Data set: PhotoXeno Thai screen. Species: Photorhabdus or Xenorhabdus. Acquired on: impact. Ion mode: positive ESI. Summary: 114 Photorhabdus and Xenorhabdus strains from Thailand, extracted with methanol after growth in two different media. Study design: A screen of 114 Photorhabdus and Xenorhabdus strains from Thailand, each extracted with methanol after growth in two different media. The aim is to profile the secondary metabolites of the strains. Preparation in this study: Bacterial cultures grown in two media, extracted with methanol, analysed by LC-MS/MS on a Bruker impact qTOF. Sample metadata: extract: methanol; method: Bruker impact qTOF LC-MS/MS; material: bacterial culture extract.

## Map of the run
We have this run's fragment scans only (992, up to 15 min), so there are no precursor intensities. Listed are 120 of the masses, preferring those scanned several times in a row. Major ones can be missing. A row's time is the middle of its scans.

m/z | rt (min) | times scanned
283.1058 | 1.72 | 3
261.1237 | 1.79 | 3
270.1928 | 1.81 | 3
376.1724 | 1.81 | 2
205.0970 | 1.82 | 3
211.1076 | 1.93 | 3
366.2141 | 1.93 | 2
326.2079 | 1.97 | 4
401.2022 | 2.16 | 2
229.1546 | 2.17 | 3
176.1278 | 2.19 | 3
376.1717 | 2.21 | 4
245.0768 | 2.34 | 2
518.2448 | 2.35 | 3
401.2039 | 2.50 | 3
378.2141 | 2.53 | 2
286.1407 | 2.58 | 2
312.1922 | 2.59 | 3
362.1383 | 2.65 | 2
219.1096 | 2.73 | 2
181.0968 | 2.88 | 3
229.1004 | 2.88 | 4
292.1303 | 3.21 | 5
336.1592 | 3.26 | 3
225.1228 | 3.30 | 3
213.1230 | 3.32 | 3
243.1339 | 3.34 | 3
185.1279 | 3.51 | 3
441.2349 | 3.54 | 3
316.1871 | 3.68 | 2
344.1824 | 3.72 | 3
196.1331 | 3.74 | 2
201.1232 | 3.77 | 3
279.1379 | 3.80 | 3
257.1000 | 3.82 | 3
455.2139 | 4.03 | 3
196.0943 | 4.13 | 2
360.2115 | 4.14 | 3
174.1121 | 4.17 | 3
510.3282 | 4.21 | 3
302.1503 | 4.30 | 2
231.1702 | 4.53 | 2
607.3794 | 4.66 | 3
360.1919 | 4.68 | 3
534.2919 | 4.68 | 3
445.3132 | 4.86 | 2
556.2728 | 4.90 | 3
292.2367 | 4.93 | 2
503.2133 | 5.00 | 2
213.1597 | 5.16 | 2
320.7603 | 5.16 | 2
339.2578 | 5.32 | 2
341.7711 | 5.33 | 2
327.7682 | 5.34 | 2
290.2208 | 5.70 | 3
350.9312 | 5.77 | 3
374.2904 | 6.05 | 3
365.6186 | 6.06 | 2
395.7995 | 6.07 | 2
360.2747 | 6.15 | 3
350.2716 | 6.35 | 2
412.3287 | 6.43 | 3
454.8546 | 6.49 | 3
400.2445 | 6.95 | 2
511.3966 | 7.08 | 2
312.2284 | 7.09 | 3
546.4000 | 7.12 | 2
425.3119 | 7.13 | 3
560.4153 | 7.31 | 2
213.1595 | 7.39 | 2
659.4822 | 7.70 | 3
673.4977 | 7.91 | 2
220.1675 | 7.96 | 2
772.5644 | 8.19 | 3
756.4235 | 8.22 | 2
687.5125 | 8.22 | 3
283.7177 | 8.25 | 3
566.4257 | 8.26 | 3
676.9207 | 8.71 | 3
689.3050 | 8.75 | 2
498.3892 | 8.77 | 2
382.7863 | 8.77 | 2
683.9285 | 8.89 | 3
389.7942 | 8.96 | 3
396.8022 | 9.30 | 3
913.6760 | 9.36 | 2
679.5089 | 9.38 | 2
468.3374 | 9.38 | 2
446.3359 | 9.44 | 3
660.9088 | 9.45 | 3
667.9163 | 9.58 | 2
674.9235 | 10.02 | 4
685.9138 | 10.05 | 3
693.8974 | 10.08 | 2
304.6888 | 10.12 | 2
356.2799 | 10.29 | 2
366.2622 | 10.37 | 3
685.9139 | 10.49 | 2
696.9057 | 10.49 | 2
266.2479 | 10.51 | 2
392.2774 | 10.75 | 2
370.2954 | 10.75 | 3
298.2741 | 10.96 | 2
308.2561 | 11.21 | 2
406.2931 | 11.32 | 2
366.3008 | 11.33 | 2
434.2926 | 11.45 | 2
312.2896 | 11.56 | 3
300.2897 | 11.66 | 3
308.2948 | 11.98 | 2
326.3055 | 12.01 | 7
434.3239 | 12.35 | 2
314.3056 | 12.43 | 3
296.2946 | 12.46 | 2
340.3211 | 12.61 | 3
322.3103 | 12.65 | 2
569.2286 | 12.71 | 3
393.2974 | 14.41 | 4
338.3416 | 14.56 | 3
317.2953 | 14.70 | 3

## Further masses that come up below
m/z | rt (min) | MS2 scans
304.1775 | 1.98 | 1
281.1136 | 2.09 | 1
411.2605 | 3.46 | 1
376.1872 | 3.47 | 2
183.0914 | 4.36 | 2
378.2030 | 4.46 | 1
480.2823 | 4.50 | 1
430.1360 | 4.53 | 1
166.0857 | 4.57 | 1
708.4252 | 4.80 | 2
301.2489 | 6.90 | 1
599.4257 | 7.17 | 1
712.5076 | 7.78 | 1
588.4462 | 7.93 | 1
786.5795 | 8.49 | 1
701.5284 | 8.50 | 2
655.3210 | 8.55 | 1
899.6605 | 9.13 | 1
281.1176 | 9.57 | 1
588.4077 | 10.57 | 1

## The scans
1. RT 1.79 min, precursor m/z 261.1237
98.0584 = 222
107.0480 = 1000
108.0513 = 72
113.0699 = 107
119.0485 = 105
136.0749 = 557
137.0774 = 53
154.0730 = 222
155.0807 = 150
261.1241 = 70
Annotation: Peaks explained: 155.0807 C7H11N2O2+, 136.0749 C8H10NO+, 107.0480 C7H7O+, 98.0584 C5H8NO+. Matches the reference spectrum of cyclo(tyrosyl-prolyl). Formula C14H16N2O3, ion [M+H]+, structure O=C1C(Cc2ccc(O)cc2)N=C(O)C2CCCN12.

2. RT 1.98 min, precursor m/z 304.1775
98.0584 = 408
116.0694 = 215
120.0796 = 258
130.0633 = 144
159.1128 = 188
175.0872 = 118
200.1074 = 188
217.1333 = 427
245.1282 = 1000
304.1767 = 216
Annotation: [M+H]+ of C15H21N5O2; probably N=C(N)NCCCC1NC(=O)C(Cc2ccccc2)NC1=O or a near isomer. Class: Carboxylic acids and derivatives.

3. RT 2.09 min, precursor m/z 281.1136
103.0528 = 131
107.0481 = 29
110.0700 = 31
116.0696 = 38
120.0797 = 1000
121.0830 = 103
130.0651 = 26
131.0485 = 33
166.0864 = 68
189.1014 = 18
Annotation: Peaks explained: 120.0797 C8H10N+, 103.0528 C8H7+. [M+H]+ of C13H16N2O5; best candidate, uncertain: beta-aspartyl-phenylalanine, NC(CC(=O)NC(Cc1ccccc1)C(=O)O)C(=O)O.
Candidates for C13H16N2O5 [M+H]+, with the chance of each:
beta-aspartyl-phenylalanine, NC(CC(=O)NC(Cc1ccccc1)C(=O)O)C(=O)O 54%
Asp-Phe, NC(CC(=O)O)C(=O)NC(Cc1ccccc1)C(=O)O 6%
not listed 40%

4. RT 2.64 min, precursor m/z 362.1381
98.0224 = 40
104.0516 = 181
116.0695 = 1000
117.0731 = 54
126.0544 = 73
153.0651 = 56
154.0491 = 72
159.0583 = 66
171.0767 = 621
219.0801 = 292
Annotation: Peaks explained: 171.0767 C7H11N2O3+, 116.0695 C5H10NO2+, 104.0516 C4H10NS+. [M+H]+ of C14H23N3O6S; a weak lead is Asp-Met-Pro, CSCCC(NC(=O)C(N)CC(=O)O)C(=O)N1CCCC1C(=O)O or something close to it. Class: Carboxylic acids and derivatives.
Candidates for C14H23N3O6S [M+H]+, with the chance of each:
Asp-Met-Pro, CSCCC(NC(=O)C(N)CC(=O)O)C(=O)N1CCCC1C(=O)O 41%
Met-Asp-Pro, CSCCC(N)C(=O)NC(CC(=O)O)C(=O)N1CCCC1C(=O)O 4%
not listed 55%

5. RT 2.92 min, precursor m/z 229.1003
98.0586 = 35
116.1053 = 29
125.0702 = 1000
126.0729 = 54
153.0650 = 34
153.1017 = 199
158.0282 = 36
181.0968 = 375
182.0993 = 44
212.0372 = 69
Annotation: Fragments: 181.0968 C9H13N2O2+, 125.0702 C6H9N2O+. [M+H]+ of C10H16N2O2S; a weak lead is cyclo(methionylpropyl), CSCCC1NC(=O)C2CCCN2C1=O or something close to it.

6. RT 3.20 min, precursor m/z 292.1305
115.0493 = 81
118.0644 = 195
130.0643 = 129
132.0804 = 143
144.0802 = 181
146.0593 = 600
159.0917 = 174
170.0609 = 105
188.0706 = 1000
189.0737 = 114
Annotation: Peaks explained: 188.0706 C11H10NO2+, 146.0593 C9H8NO+, 144.0802 C10H10N+, 118.0644 C8H8N+. [M+H]+ of C14H17N3O4; a weak lead is NC(CO)C(=O)NC(Cc1c[nH]c2ccccc12)C(=O)O or something close to it.

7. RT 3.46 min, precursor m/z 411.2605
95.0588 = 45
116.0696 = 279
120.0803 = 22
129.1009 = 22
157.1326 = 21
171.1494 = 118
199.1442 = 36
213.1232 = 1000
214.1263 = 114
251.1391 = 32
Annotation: Assigned product ions: 213.1232 C10H17N2O3+, 171.1494 C9H19N2O+, 116.0696 C5H10NO2+. [M+H]+ of C20H34N4O5; probably CC(C)C(N)C(=O)NC(C(=O)N1CCCC1C(=O)N1CCCC1C(=O)O)C(C)C or a near isomer.

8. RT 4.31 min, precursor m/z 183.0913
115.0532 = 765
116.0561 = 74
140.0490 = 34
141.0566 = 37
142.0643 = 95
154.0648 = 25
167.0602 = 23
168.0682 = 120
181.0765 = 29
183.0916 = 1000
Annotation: Losses: C2H3N (acetonitrile) to 142.0643. Harman, C12H10N2, [M+H]+, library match (level 2). SMILES Cc1nccc2c1[nH]c1ccccc12

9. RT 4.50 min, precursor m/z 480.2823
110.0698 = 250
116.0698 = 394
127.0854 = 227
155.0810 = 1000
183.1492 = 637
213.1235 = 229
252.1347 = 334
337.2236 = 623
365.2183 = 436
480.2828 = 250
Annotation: Fragment formulas: 365.2183 C18H29N4O4+, 213.1235 C10H17N2O3+, 183.1492 C10H19N2O+, 155.0810 C7H11N2O2+, 116.0698 C5H10NO2+, 110.0698 C5H8N3+. [M+H]+ of C23H37N5O6; a weak lead is CCC(C)C(NC(=O)C1CCCN1C(=O)CNC(=O)C1CCCN1)C(=O)N1CCCC1C(=O)O or something close to it.
Candidates for C23H37N5O6 [M+H]+, with the chance of each:
CCC(C)C(NC(=O)C1CCCN1C(=O)CNC(=O)C1CCCN1)C(=O)N1CCCC1C(=O)O 35%
CC(C)CC(NC(=O)C1CCCN1C(=O)CNC(=O)C1CCCN1)C(=O)N1CCCC1C(=O)O (in silico) 4%
not listed 61%

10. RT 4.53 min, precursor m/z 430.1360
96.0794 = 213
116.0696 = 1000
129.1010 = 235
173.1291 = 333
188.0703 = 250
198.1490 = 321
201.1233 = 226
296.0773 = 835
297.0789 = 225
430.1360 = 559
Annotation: [M+H]+ of C19H19N5O7; best candidate, uncertain: O=c1[nH]c(=O)c2nc(-c3c[nH]c4ccccc34)c(=O)n(CC(O)C(O)C(O)CO)c2[nH]1. A better scan would help confirm this.
Candidates for C19H19N5O7 [M+H]+, with the chance of each:
O=c1[nH]c(=O)c2nc(-c3c[nH]c4ccccc34)c(=O)n(CC(O)C(O)C(O)CO)c2[nH]1 64%
not listed 36%

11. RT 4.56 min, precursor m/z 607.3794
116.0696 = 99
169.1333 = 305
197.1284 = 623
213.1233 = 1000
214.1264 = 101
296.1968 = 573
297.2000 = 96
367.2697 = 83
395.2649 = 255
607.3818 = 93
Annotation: Fragments: 213.1233 C10H17N2O3+, 197.1284 C10H17N2O2+, 169.1333 C9H17N2O+, 116.0696 C5H10NO2+. [M+H]+ of C30H50N6O7; a weak lead is CC(C)C(NC(=O)C1CCCN1)C(=O)NC(C(=O)NC(C(=O)N1CCCC1C(=O)N1CCCC1C(=O)O)C(C)C)C(C)C or something close to it.

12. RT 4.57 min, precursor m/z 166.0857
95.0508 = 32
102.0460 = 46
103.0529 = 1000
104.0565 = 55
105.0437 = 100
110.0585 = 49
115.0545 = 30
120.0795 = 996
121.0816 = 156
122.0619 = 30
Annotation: Fragment formulas: 120.0795 C8H10N+, 110.0585 C6H8NO+, 103.0529 C8H7+. [M+H]+ of C9H11NO2, probably Phenylalanine, NC(Cc1ccccc1)C(=O)O.
Candidates for C9H11NO2 [M+H]+, with the chance of each:
Phenylalanine, NC(Cc1ccccc1)C(=O)O 88%
not listed 12%

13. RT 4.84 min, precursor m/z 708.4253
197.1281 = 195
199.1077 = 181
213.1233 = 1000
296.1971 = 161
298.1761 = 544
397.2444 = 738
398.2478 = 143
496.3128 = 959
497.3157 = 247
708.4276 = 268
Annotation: Assigned product ions: 213.1233 C10H17N2O3+, 199.1077 C9H15N2O3+, 197.1281 C10H17N2O2+. [M+H]+ of C34H57N7O9; probably CC(C)C(NC(=O)C(NC(=O)C1CCCN1C(=O)C(N)C(C)O)C(C)C)C(=O)NC(C(=O)N1CCCC1C(=O)N1CCCC1C(=O)O)C(C)C or a near isomer.

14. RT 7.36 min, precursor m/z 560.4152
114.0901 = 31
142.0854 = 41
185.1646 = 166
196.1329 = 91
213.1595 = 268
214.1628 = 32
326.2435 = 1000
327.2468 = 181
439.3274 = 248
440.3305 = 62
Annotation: Assigned product ions: 213.1595 C11H21N2O2+, 196.1329 C11H18NO2+, 185.1646 C10H21N2O+, 142.0854 C7H12NO2+. [M+H]+ of C31H53N5O4; a weak lead is CNC(C(=O)NC(C(=O)N(C)C(C(=O)N(C)C(C(=O)NCCc1ccccc1)C(C)C)C(C)C)C(C)C)C(C)C or something close to it. Class: Carboxylic acids and derivatives.

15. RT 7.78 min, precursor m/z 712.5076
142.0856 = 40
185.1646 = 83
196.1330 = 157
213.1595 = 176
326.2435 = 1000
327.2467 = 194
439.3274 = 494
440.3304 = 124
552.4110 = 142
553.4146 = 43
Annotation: Assigned product ions: 213.1595 C11H21N2O2+, 196.1330 C11H18NO2+. [M+H]+ of C39H65N7O5; a weak lead is Rhabdopeptide J, CNC(C(=O)NC(C(=O)N(C)C(C(=O)N(C)C(C(=O)N(C)C(C(=O)NCCc1c[nH]c2ccccc12)C(C)C)C(C)C)C(C)C)C(C)C)C(C)C or something close to it.
Candidates for C39H65N7O5 [M+H]+, with the chance of each:
Rhabdopeptide J, CNC(C(=O)NC(C(=O)N(C)C(C(=O)N(C)C(C(=O)N(C)C(C(=O)NCCc1c[nH]c2ccccc12)C(C)C)C(C)C)C(C)C)C(C)C)C(C)C 37%
CC(C)C(N)C(=O)N(C)C(C(=O)N(C)C(C(=O)N(C)C(C(=O)N(C)C(C(=O)NCCc1c[nH]c2ccccc12)C(C)C)C(C)C)C(C)C)C(C)C (in silico) 3%
not listed 60%

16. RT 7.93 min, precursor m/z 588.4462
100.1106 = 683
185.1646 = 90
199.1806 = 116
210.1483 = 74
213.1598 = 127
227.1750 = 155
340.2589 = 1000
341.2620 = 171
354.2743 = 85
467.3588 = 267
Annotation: Assigned ions: 227.1750 C12H23N2O2+, 100.1106 C6H14N+. [M+H]+ of C33H57N5O4; a weak lead is CNC(C(=O)N(C)C(C(=O)N(C)C(C(=O)N(C)C(CC(C)C)C(=O)NCCc1ccccc1)C(C)C)C(C)C)C(C)C or something close to it. Class: Carboxylic acids and derivatives.

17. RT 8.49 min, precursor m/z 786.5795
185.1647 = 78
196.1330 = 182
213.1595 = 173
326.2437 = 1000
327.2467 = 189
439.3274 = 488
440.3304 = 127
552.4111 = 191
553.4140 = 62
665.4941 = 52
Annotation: Assigned product ions: 213.1595 C11H21N2O2+, 196.1330 C11H18NO2+. [M+H]+ of C43H75N7O6; a weak lead is CNC(C(=O)NC(C(=O)N(C)C(C(=O)N(C)C(C(=O)N(C)C(C(=O)N(C)C(C(=O)NCCc1ccccc1)C(C)C)C(C)C)C(C)C)C(C)C)C(C)C)C(C)C or something close to it.
Candidates for C43H75N7O6 [M+H]+, with the chance of each:
CNC(C(=O)NC(C(=O)N(C)C(C(=O)N(C)C(C(=O)N(C)C(C(=O)N(C)C(C(=O)NCCc1ccccc1)C(C)C)C(C)C)C(C)C)C(C)C)C(C)C)C(C)C 33%
CC(C)C(N)C(=O)N(C)C(C(=O)N(C)C(C(=O)N(C)C(C(=O)N(C)C(C(=O)N(C)C(C(=O)NCCc1ccccc1)C(C)C)C(C)C)C(C)C)C(C)C)C(C)C (in silico) 4%
not listed 63%

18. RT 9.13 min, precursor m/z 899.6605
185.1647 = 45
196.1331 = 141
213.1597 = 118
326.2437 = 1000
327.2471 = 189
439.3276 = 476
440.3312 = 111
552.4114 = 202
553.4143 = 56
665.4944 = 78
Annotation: Assigned product ions: 213.1597 C11H21N2O2+, 196.1331 C11H18NO2+, 185.1647 C10H21N2O+. [M+H]+ of C49H86N8O7; a weak lead is CNC(C(=O)NC(C(=O)N(C)C(C(=O)N(C)C(C(=O)N(C)C(C(=O)N(C)C(C(=O)N(C)C(C(=O)NCCc1ccccc1)C(C)C)C(C)C)C(C)C)C(C)C)C(C)C)C(C)C)C(C)C or something close to it.

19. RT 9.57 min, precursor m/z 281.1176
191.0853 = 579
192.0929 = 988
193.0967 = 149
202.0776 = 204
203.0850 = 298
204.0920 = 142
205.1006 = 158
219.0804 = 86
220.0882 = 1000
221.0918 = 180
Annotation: Fragments: 203.0850 C16H11+, 191.0853 C15H11+. C18H16O3, seen as [M+H]+. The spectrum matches xenofuranone, c1ccccc1C1=C(OC)C(=O)OC1Cc1ccccc1 (MSI level 2).

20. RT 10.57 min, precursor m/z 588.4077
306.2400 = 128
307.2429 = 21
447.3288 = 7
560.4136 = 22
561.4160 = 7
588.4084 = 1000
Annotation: [M+Na]+ of C30H55N5O5; a weak lead is Viscumamide, CCC(C)C1NC(=O)C(CC(C)C)NC(=O)C(C(C)CC)NC(=O)C(CC(C)C)NC(=O)C(CC(C)C)NC1=O or something close to it. Class: Carboxylic acids and derivatives. Another ion of the same compound would help confirm this.

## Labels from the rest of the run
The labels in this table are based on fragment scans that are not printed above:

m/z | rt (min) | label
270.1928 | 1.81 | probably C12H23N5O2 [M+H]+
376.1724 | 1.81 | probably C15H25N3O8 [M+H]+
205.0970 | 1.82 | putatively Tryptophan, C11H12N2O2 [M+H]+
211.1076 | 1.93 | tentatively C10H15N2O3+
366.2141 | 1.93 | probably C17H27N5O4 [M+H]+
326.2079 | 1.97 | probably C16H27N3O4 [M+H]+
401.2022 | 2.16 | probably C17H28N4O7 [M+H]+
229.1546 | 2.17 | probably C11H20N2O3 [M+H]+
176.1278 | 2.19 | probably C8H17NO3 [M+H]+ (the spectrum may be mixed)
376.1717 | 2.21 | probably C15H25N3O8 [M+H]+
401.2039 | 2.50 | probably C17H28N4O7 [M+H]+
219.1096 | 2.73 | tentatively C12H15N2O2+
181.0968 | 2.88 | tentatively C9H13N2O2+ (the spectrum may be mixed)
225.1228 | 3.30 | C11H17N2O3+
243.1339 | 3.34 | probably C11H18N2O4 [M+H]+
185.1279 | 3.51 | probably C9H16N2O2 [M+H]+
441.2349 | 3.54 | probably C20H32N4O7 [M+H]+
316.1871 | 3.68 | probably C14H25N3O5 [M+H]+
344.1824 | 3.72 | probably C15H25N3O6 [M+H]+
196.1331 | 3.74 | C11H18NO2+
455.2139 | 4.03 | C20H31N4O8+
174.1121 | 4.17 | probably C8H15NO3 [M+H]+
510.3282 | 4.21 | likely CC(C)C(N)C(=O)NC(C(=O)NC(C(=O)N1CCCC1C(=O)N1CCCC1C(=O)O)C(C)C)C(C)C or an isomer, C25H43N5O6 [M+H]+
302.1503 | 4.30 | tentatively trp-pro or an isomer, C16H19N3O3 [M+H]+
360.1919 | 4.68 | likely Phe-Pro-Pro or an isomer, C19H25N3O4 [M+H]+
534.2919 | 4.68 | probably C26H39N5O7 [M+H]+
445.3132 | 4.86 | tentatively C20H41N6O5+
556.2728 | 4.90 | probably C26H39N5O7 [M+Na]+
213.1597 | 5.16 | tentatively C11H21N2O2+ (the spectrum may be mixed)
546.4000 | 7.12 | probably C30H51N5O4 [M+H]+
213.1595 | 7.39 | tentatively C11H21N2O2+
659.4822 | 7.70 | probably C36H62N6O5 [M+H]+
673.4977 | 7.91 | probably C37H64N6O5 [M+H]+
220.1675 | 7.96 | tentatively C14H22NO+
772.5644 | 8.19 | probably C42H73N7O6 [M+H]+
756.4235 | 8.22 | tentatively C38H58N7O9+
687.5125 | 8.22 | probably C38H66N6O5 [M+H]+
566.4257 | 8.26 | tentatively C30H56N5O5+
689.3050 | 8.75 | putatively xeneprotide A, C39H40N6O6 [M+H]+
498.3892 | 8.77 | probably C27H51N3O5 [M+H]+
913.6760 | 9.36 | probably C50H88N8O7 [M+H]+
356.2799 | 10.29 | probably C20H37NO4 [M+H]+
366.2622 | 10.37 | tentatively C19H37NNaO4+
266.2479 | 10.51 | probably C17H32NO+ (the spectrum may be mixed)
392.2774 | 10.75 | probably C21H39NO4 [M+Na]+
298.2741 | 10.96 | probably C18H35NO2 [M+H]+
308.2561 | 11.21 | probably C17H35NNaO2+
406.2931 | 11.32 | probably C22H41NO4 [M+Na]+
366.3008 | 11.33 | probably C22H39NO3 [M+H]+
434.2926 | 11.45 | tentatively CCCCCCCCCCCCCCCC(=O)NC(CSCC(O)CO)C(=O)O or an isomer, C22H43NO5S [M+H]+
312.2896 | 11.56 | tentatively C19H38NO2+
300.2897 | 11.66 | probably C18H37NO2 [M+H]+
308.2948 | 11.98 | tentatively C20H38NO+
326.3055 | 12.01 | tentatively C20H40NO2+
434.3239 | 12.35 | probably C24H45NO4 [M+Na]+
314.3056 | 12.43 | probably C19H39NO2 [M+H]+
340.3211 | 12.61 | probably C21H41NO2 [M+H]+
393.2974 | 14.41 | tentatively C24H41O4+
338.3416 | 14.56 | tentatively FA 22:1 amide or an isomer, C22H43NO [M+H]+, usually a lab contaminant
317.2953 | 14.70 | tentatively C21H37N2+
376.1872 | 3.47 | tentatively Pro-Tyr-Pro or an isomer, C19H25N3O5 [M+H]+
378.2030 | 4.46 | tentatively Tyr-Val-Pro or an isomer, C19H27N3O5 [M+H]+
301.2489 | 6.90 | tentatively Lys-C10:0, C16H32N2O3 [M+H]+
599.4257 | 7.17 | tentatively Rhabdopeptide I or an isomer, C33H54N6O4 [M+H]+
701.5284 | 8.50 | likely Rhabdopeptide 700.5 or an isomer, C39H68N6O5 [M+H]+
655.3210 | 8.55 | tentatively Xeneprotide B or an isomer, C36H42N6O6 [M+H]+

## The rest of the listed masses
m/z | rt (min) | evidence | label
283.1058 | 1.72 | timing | probably [M+Na]+ of the molecule that gives 261.1237 (putatively cyclo(tyrosyl-prolyl))
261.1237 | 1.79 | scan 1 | putatively cyclo(tyrosyl-prolyl), C14H16N2O3 [M+H]+
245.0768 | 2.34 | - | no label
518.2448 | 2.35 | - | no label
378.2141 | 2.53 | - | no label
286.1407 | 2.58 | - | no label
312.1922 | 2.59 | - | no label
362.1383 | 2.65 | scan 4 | tentatively Asp-Met-Pro or an isomer, C14H23N3O6S [M+H]+
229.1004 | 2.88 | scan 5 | tentatively cyclo(methionylpropyl) or an isomer, C10H16N2O2S [M+H]+
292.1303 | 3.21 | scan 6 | tentatively NC(CO)C(=O)NC(Cc1c[nH]c2ccccc12)C(=O)O or an isomer, C14H17N3O4 [M+H]+
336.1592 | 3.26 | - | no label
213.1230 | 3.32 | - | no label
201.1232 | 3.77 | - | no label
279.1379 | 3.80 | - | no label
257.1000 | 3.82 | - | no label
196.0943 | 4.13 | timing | probably [M+Na]+ of the molecule that gives 174.1121 (C8H15NO3)
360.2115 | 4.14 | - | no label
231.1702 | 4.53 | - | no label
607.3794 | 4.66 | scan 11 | tentatively CC(C)C(NC(=O)C1CCCN1)C(=O)NC(C(=O)NC(C(=O)N1CCCC1C(=O)N1CCCC1C(=O)O)C(C)C)C(C)C or an isomer, C30H50N6O7 [M+H]+
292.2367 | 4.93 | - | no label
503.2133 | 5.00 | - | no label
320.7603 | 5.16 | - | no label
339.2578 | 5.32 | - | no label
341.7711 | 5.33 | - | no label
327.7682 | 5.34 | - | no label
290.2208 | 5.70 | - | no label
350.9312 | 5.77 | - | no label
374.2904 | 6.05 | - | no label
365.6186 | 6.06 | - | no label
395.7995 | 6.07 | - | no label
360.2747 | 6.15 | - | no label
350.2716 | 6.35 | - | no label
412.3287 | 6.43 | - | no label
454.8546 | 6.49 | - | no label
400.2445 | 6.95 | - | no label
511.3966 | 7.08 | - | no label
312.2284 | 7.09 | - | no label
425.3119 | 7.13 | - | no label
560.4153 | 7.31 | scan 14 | tentatively CNC(C(=O)NC(C(=O)N(C)C(C(=O)N(C)C(C(=O)NCCc1ccccc1)C(C)C)C(C)C)C(C)C)C(C)C or an isomer, C31H53N5O4 [M+H]+
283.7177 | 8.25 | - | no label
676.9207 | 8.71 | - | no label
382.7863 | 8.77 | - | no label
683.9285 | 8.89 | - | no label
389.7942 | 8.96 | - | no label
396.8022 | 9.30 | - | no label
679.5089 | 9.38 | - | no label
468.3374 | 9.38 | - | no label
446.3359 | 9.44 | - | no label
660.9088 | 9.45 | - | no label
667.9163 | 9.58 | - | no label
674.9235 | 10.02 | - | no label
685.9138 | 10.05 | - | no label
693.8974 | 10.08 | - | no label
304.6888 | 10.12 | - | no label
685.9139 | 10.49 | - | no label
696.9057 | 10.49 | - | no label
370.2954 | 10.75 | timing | probably [M+H]+ of the molecule that gives 392.2774 (C21H39NO4)
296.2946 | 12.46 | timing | probably [M+H-H2O]+ of the molecule that gives 314.3056 (C19H39NO2)
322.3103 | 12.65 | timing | probably [M+H-H2O]+ of the molecule that gives 340.3211 (C21H41NO2)
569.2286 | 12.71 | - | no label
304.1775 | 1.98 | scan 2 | likely N=C(N)NCCCC1NC(=O)C(Cc2ccccc2)NC1=O or an isomer, C15H21N5O2 [M+H]+
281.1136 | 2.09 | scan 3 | tentatively beta-aspartyl-phenylalanine, C13H16N2O5 [M+H]+
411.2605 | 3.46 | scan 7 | likely CC(C)C(N)C(=O)NC(C(=O)N1CCCC1C(=O)N1CCCC1C(=O)O)C(C)C or an isomer, C20H34N4O5 [M+H]+
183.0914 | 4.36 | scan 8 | putatively Harman, C12H10N2 [M+H]+
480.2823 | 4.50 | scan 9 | tentatively CCC(C)C(NC(=O)C1CCCN1C(=O)CNC(=O)C1CCCN1)C(=O)N1CCCC1C(=O)O or an isomer, C23H37N5O6 [M+H]+
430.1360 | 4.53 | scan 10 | tentatively O=c1[nH]c(=O)c2nc(-c3c[nH]c4ccccc34)c(=O)n(CC(O)C(O)C(O)CO)c2[nH]1, C19H19N5O7 [M+H]+
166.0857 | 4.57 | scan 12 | likely Phenylalanine, C9H11NO2 [M+H]+
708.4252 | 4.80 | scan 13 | likely CC(C)C(NC(=O)C(NC(=O)C1CCCN1C(=O)C(N)C(C)O)C(C)C)C(=O)NC(C(=O)N1CCCC1C(=O)N1CCCC1C(=O)O)C(C)C or an isomer, C34H57N7O9 [M+H]+
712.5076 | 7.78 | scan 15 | tentatively Rhabdopeptide J or an isomer, C39H65N7O5 [M+H]+
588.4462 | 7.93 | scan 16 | tentatively CNC(C(=O)N(C)C(C(=O)N(C)C(C(=O)N(C)C(CC(C)C)C(=O)NCCc1ccccc1)C(C)C)C(C)C)C(C)C or an isomer, C33H57N5O4 [M+H]+
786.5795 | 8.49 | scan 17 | tentatively CNC(C(=O)NC(C(=O)N(C)C(C(=O)N(C)C(C(=O)N(C)C(C(=O)N(C)C(C(=O)NCCc1ccccc1)C(C)C)C(C)C)C(C)C)C(C)C)C(C)C)C(C)C or an isomer, C43H75N7O6 [M+H]+
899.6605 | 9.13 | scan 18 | tentatively CNC(C(=O)NC(C(=O)N(C)C(C(=O)N(C)C(C(=O)N(C)C(C(=O)N(C)C(C(=O)N(C)C(C(=O)NCCc1ccccc1)C(C)C)C(C)C)C(C)C)C(C)C)C(C)C)C(C)C)C(C)C or an isomer, C49H86N8O7 [M+H]+
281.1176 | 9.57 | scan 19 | putatively xenofuranone, C18H16O3 [M+H]+
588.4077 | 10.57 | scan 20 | tentatively Viscumamide or an isomer, C30H55N5O5 [M+Na]+

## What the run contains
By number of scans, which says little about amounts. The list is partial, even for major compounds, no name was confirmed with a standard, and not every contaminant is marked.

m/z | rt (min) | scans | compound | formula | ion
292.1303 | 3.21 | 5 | tentatively NC(CO)C(=O)NC(Cc1c[nH]c2ccccc12)C(=O)O or an isomer | C14H17N3O4 | [M+H]+
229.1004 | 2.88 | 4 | tentatively cyclo(methionylpropyl) or an isomer | C10H16N2O2S | [M+H]+
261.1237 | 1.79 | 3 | putatively cyclo(tyrosyl-prolyl) | C14H16N2O3 | [M+H]+
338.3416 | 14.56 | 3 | tentatively FA 22:1 amide or an isomer, usually a lab contaminant | C22H43NO | [M+H]+
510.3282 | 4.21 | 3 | likely CC(C)C(N)C(=O)NC(C(=O)NC(C(=O)N1CCCC1C(=O)N1CCCC1C(=O)O)C(C)C)C(C)C or an isomer | C25H43N5O6 | [M+H]+
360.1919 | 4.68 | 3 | likely Phe-Pro-Pro or an isomer | C19H25N3O4 | [M+H]+
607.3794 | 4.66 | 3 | tentatively CC(C)C(NC(=O)C1CCCN1)C(=O)NC(C(=O)NC(C(=O)N1CCCC1C(=O)N1CCCC1C(=O)O)C(C)C)C(C)C or an isomer | C30H50N6O7 | [M+H]+
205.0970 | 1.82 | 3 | putatively Tryptophan | C11H12N2O2 | [M+H]+
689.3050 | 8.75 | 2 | putatively xeneprotide A | C39H40N6O6 | [M+H]+
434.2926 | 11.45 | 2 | tentatively CCCCCCCCCCCCCCCC(=O)NC(CSCC(O)CO)C(=O)O or an isomer | C22H43NO5S | [M+H]+
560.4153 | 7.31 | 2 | tentatively CNC(C(=O)NC(C(=O)N(C)C(C(=O)N(C)C(C(=O)NCCc1ccccc1)C(C)C)C(C)C)C(C)C)C(C)C or an isomer | C31H53N5O4 | [M+H]+
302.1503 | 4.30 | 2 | tentatively trp-pro or an isomer | C16H19N3O3 | [M+H]+
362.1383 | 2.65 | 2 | tentatively Asp-Met-Pro or an isomer | C14H23N3O6S | [M+H]+
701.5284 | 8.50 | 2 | likely Rhabdopeptide 700.5 or an isomer | C39H68N6O5 | [M+H]+
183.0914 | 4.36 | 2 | putatively Harman | C12H10N2 | [M+H]+
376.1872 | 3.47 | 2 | tentatively Pro-Tyr-Pro or an isomer | C19H25N3O5 | [M+H]+
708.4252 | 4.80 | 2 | likely CC(C)C(NC(=O)C(NC(=O)C1CCCN1C(=O)C(N)C(C)O)C(C)C)C(=O)NC(C(=O)N1CCCC1C(=O)N1CCCC1C(=O)O)C(C)C or an isomer | C34H57N7O9 | [M+H]+
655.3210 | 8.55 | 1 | tentatively Xeneprotide B or an isomer | C36H42N6O6 | [M+H]+
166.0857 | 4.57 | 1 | likely Phenylalanine | C9H11NO2 | [M+H]+
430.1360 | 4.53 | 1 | tentatively O=c1[nH]c(=O)c2nc(-c3c[nH]c4ccccc34)c(=O)n(CC(O)C(O)C(O)CO)c2[nH]1 | C19H19N5O7 | [M+H]+
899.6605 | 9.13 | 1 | tentatively CNC(C(=O)NC(C(=O)N(C)C(C(=O)N(C)C(C(=O)N(C)C(C(=O)N(C)C(C(=O)N(C)C(C(=O)NCCc1ccccc1)C(C)C)C(C)C)C(C)C)C(C)C)C(C)C)C(C)C)C(C)C or an isomer | C49H86N8O7 | [M+H]+
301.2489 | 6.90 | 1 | tentatively Lys-C10:0 | C16H32N2O3 | [M+H]+
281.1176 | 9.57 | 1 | putatively xenofuranone | C18H16O3 | [M+H]+
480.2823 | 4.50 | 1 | tentatively CCC(C)C(NC(=O)C1CCCN1C(=O)CNC(=O)C1CCCN1)C(=O)N1CCCC1C(=O)O or an isomer | C23H37N5O6 | [M+H]+
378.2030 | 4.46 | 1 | tentatively Tyr-Val-Pro or an isomer | C19H27N3O5 | [M+H]+
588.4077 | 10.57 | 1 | tentatively Viscumamide or an isomer | C30H55N5O5 | [M+Na]+
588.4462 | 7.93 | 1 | tentatively CNC(C(=O)N(C)C(C(=O)N(C)C(C(=O)N(C)C(CC(C)C)C(=O)NCCc1ccccc1)C(C)C)C(C)C)C(C)C or an isomer | C33H57N5O4 | [M+H]+
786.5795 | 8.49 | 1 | tentatively CNC(C(=O)NC(C(=O)N(C)C(C(=O)N(C)C(C(=O)N(C)C(C(=O)N(C)C(C(=O)NCCc1ccccc1)C(C)C)C(C)C)C(C)C)C(C)C)C(C)C)C(C)C or an isomer | C43H75N7O6 | [M+H]+
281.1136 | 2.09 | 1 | tentatively beta-aspartyl-phenylalanine | C13H16N2O5 | [M+H]+
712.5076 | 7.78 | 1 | tentatively Rhabdopeptide J or an isomer | C39H65N7O5 | [M+H]+
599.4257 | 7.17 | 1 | tentatively Rhabdopeptide I or an isomer | C33H54N6O4 | [M+H]+
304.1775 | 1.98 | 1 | likely N=C(N)NCCCC1NC(=O)C(Cc2ccccc2)NC1=O or an isomer | C15H21N5O2 | [M+H]+
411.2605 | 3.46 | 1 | likely CC(C)C(N)C(=O)NC(C(=O)N1CCCC1C(=O)N1CCCC1C(=O)O)C(C)C or an isomer | C20H34N4O5 | [M+H]+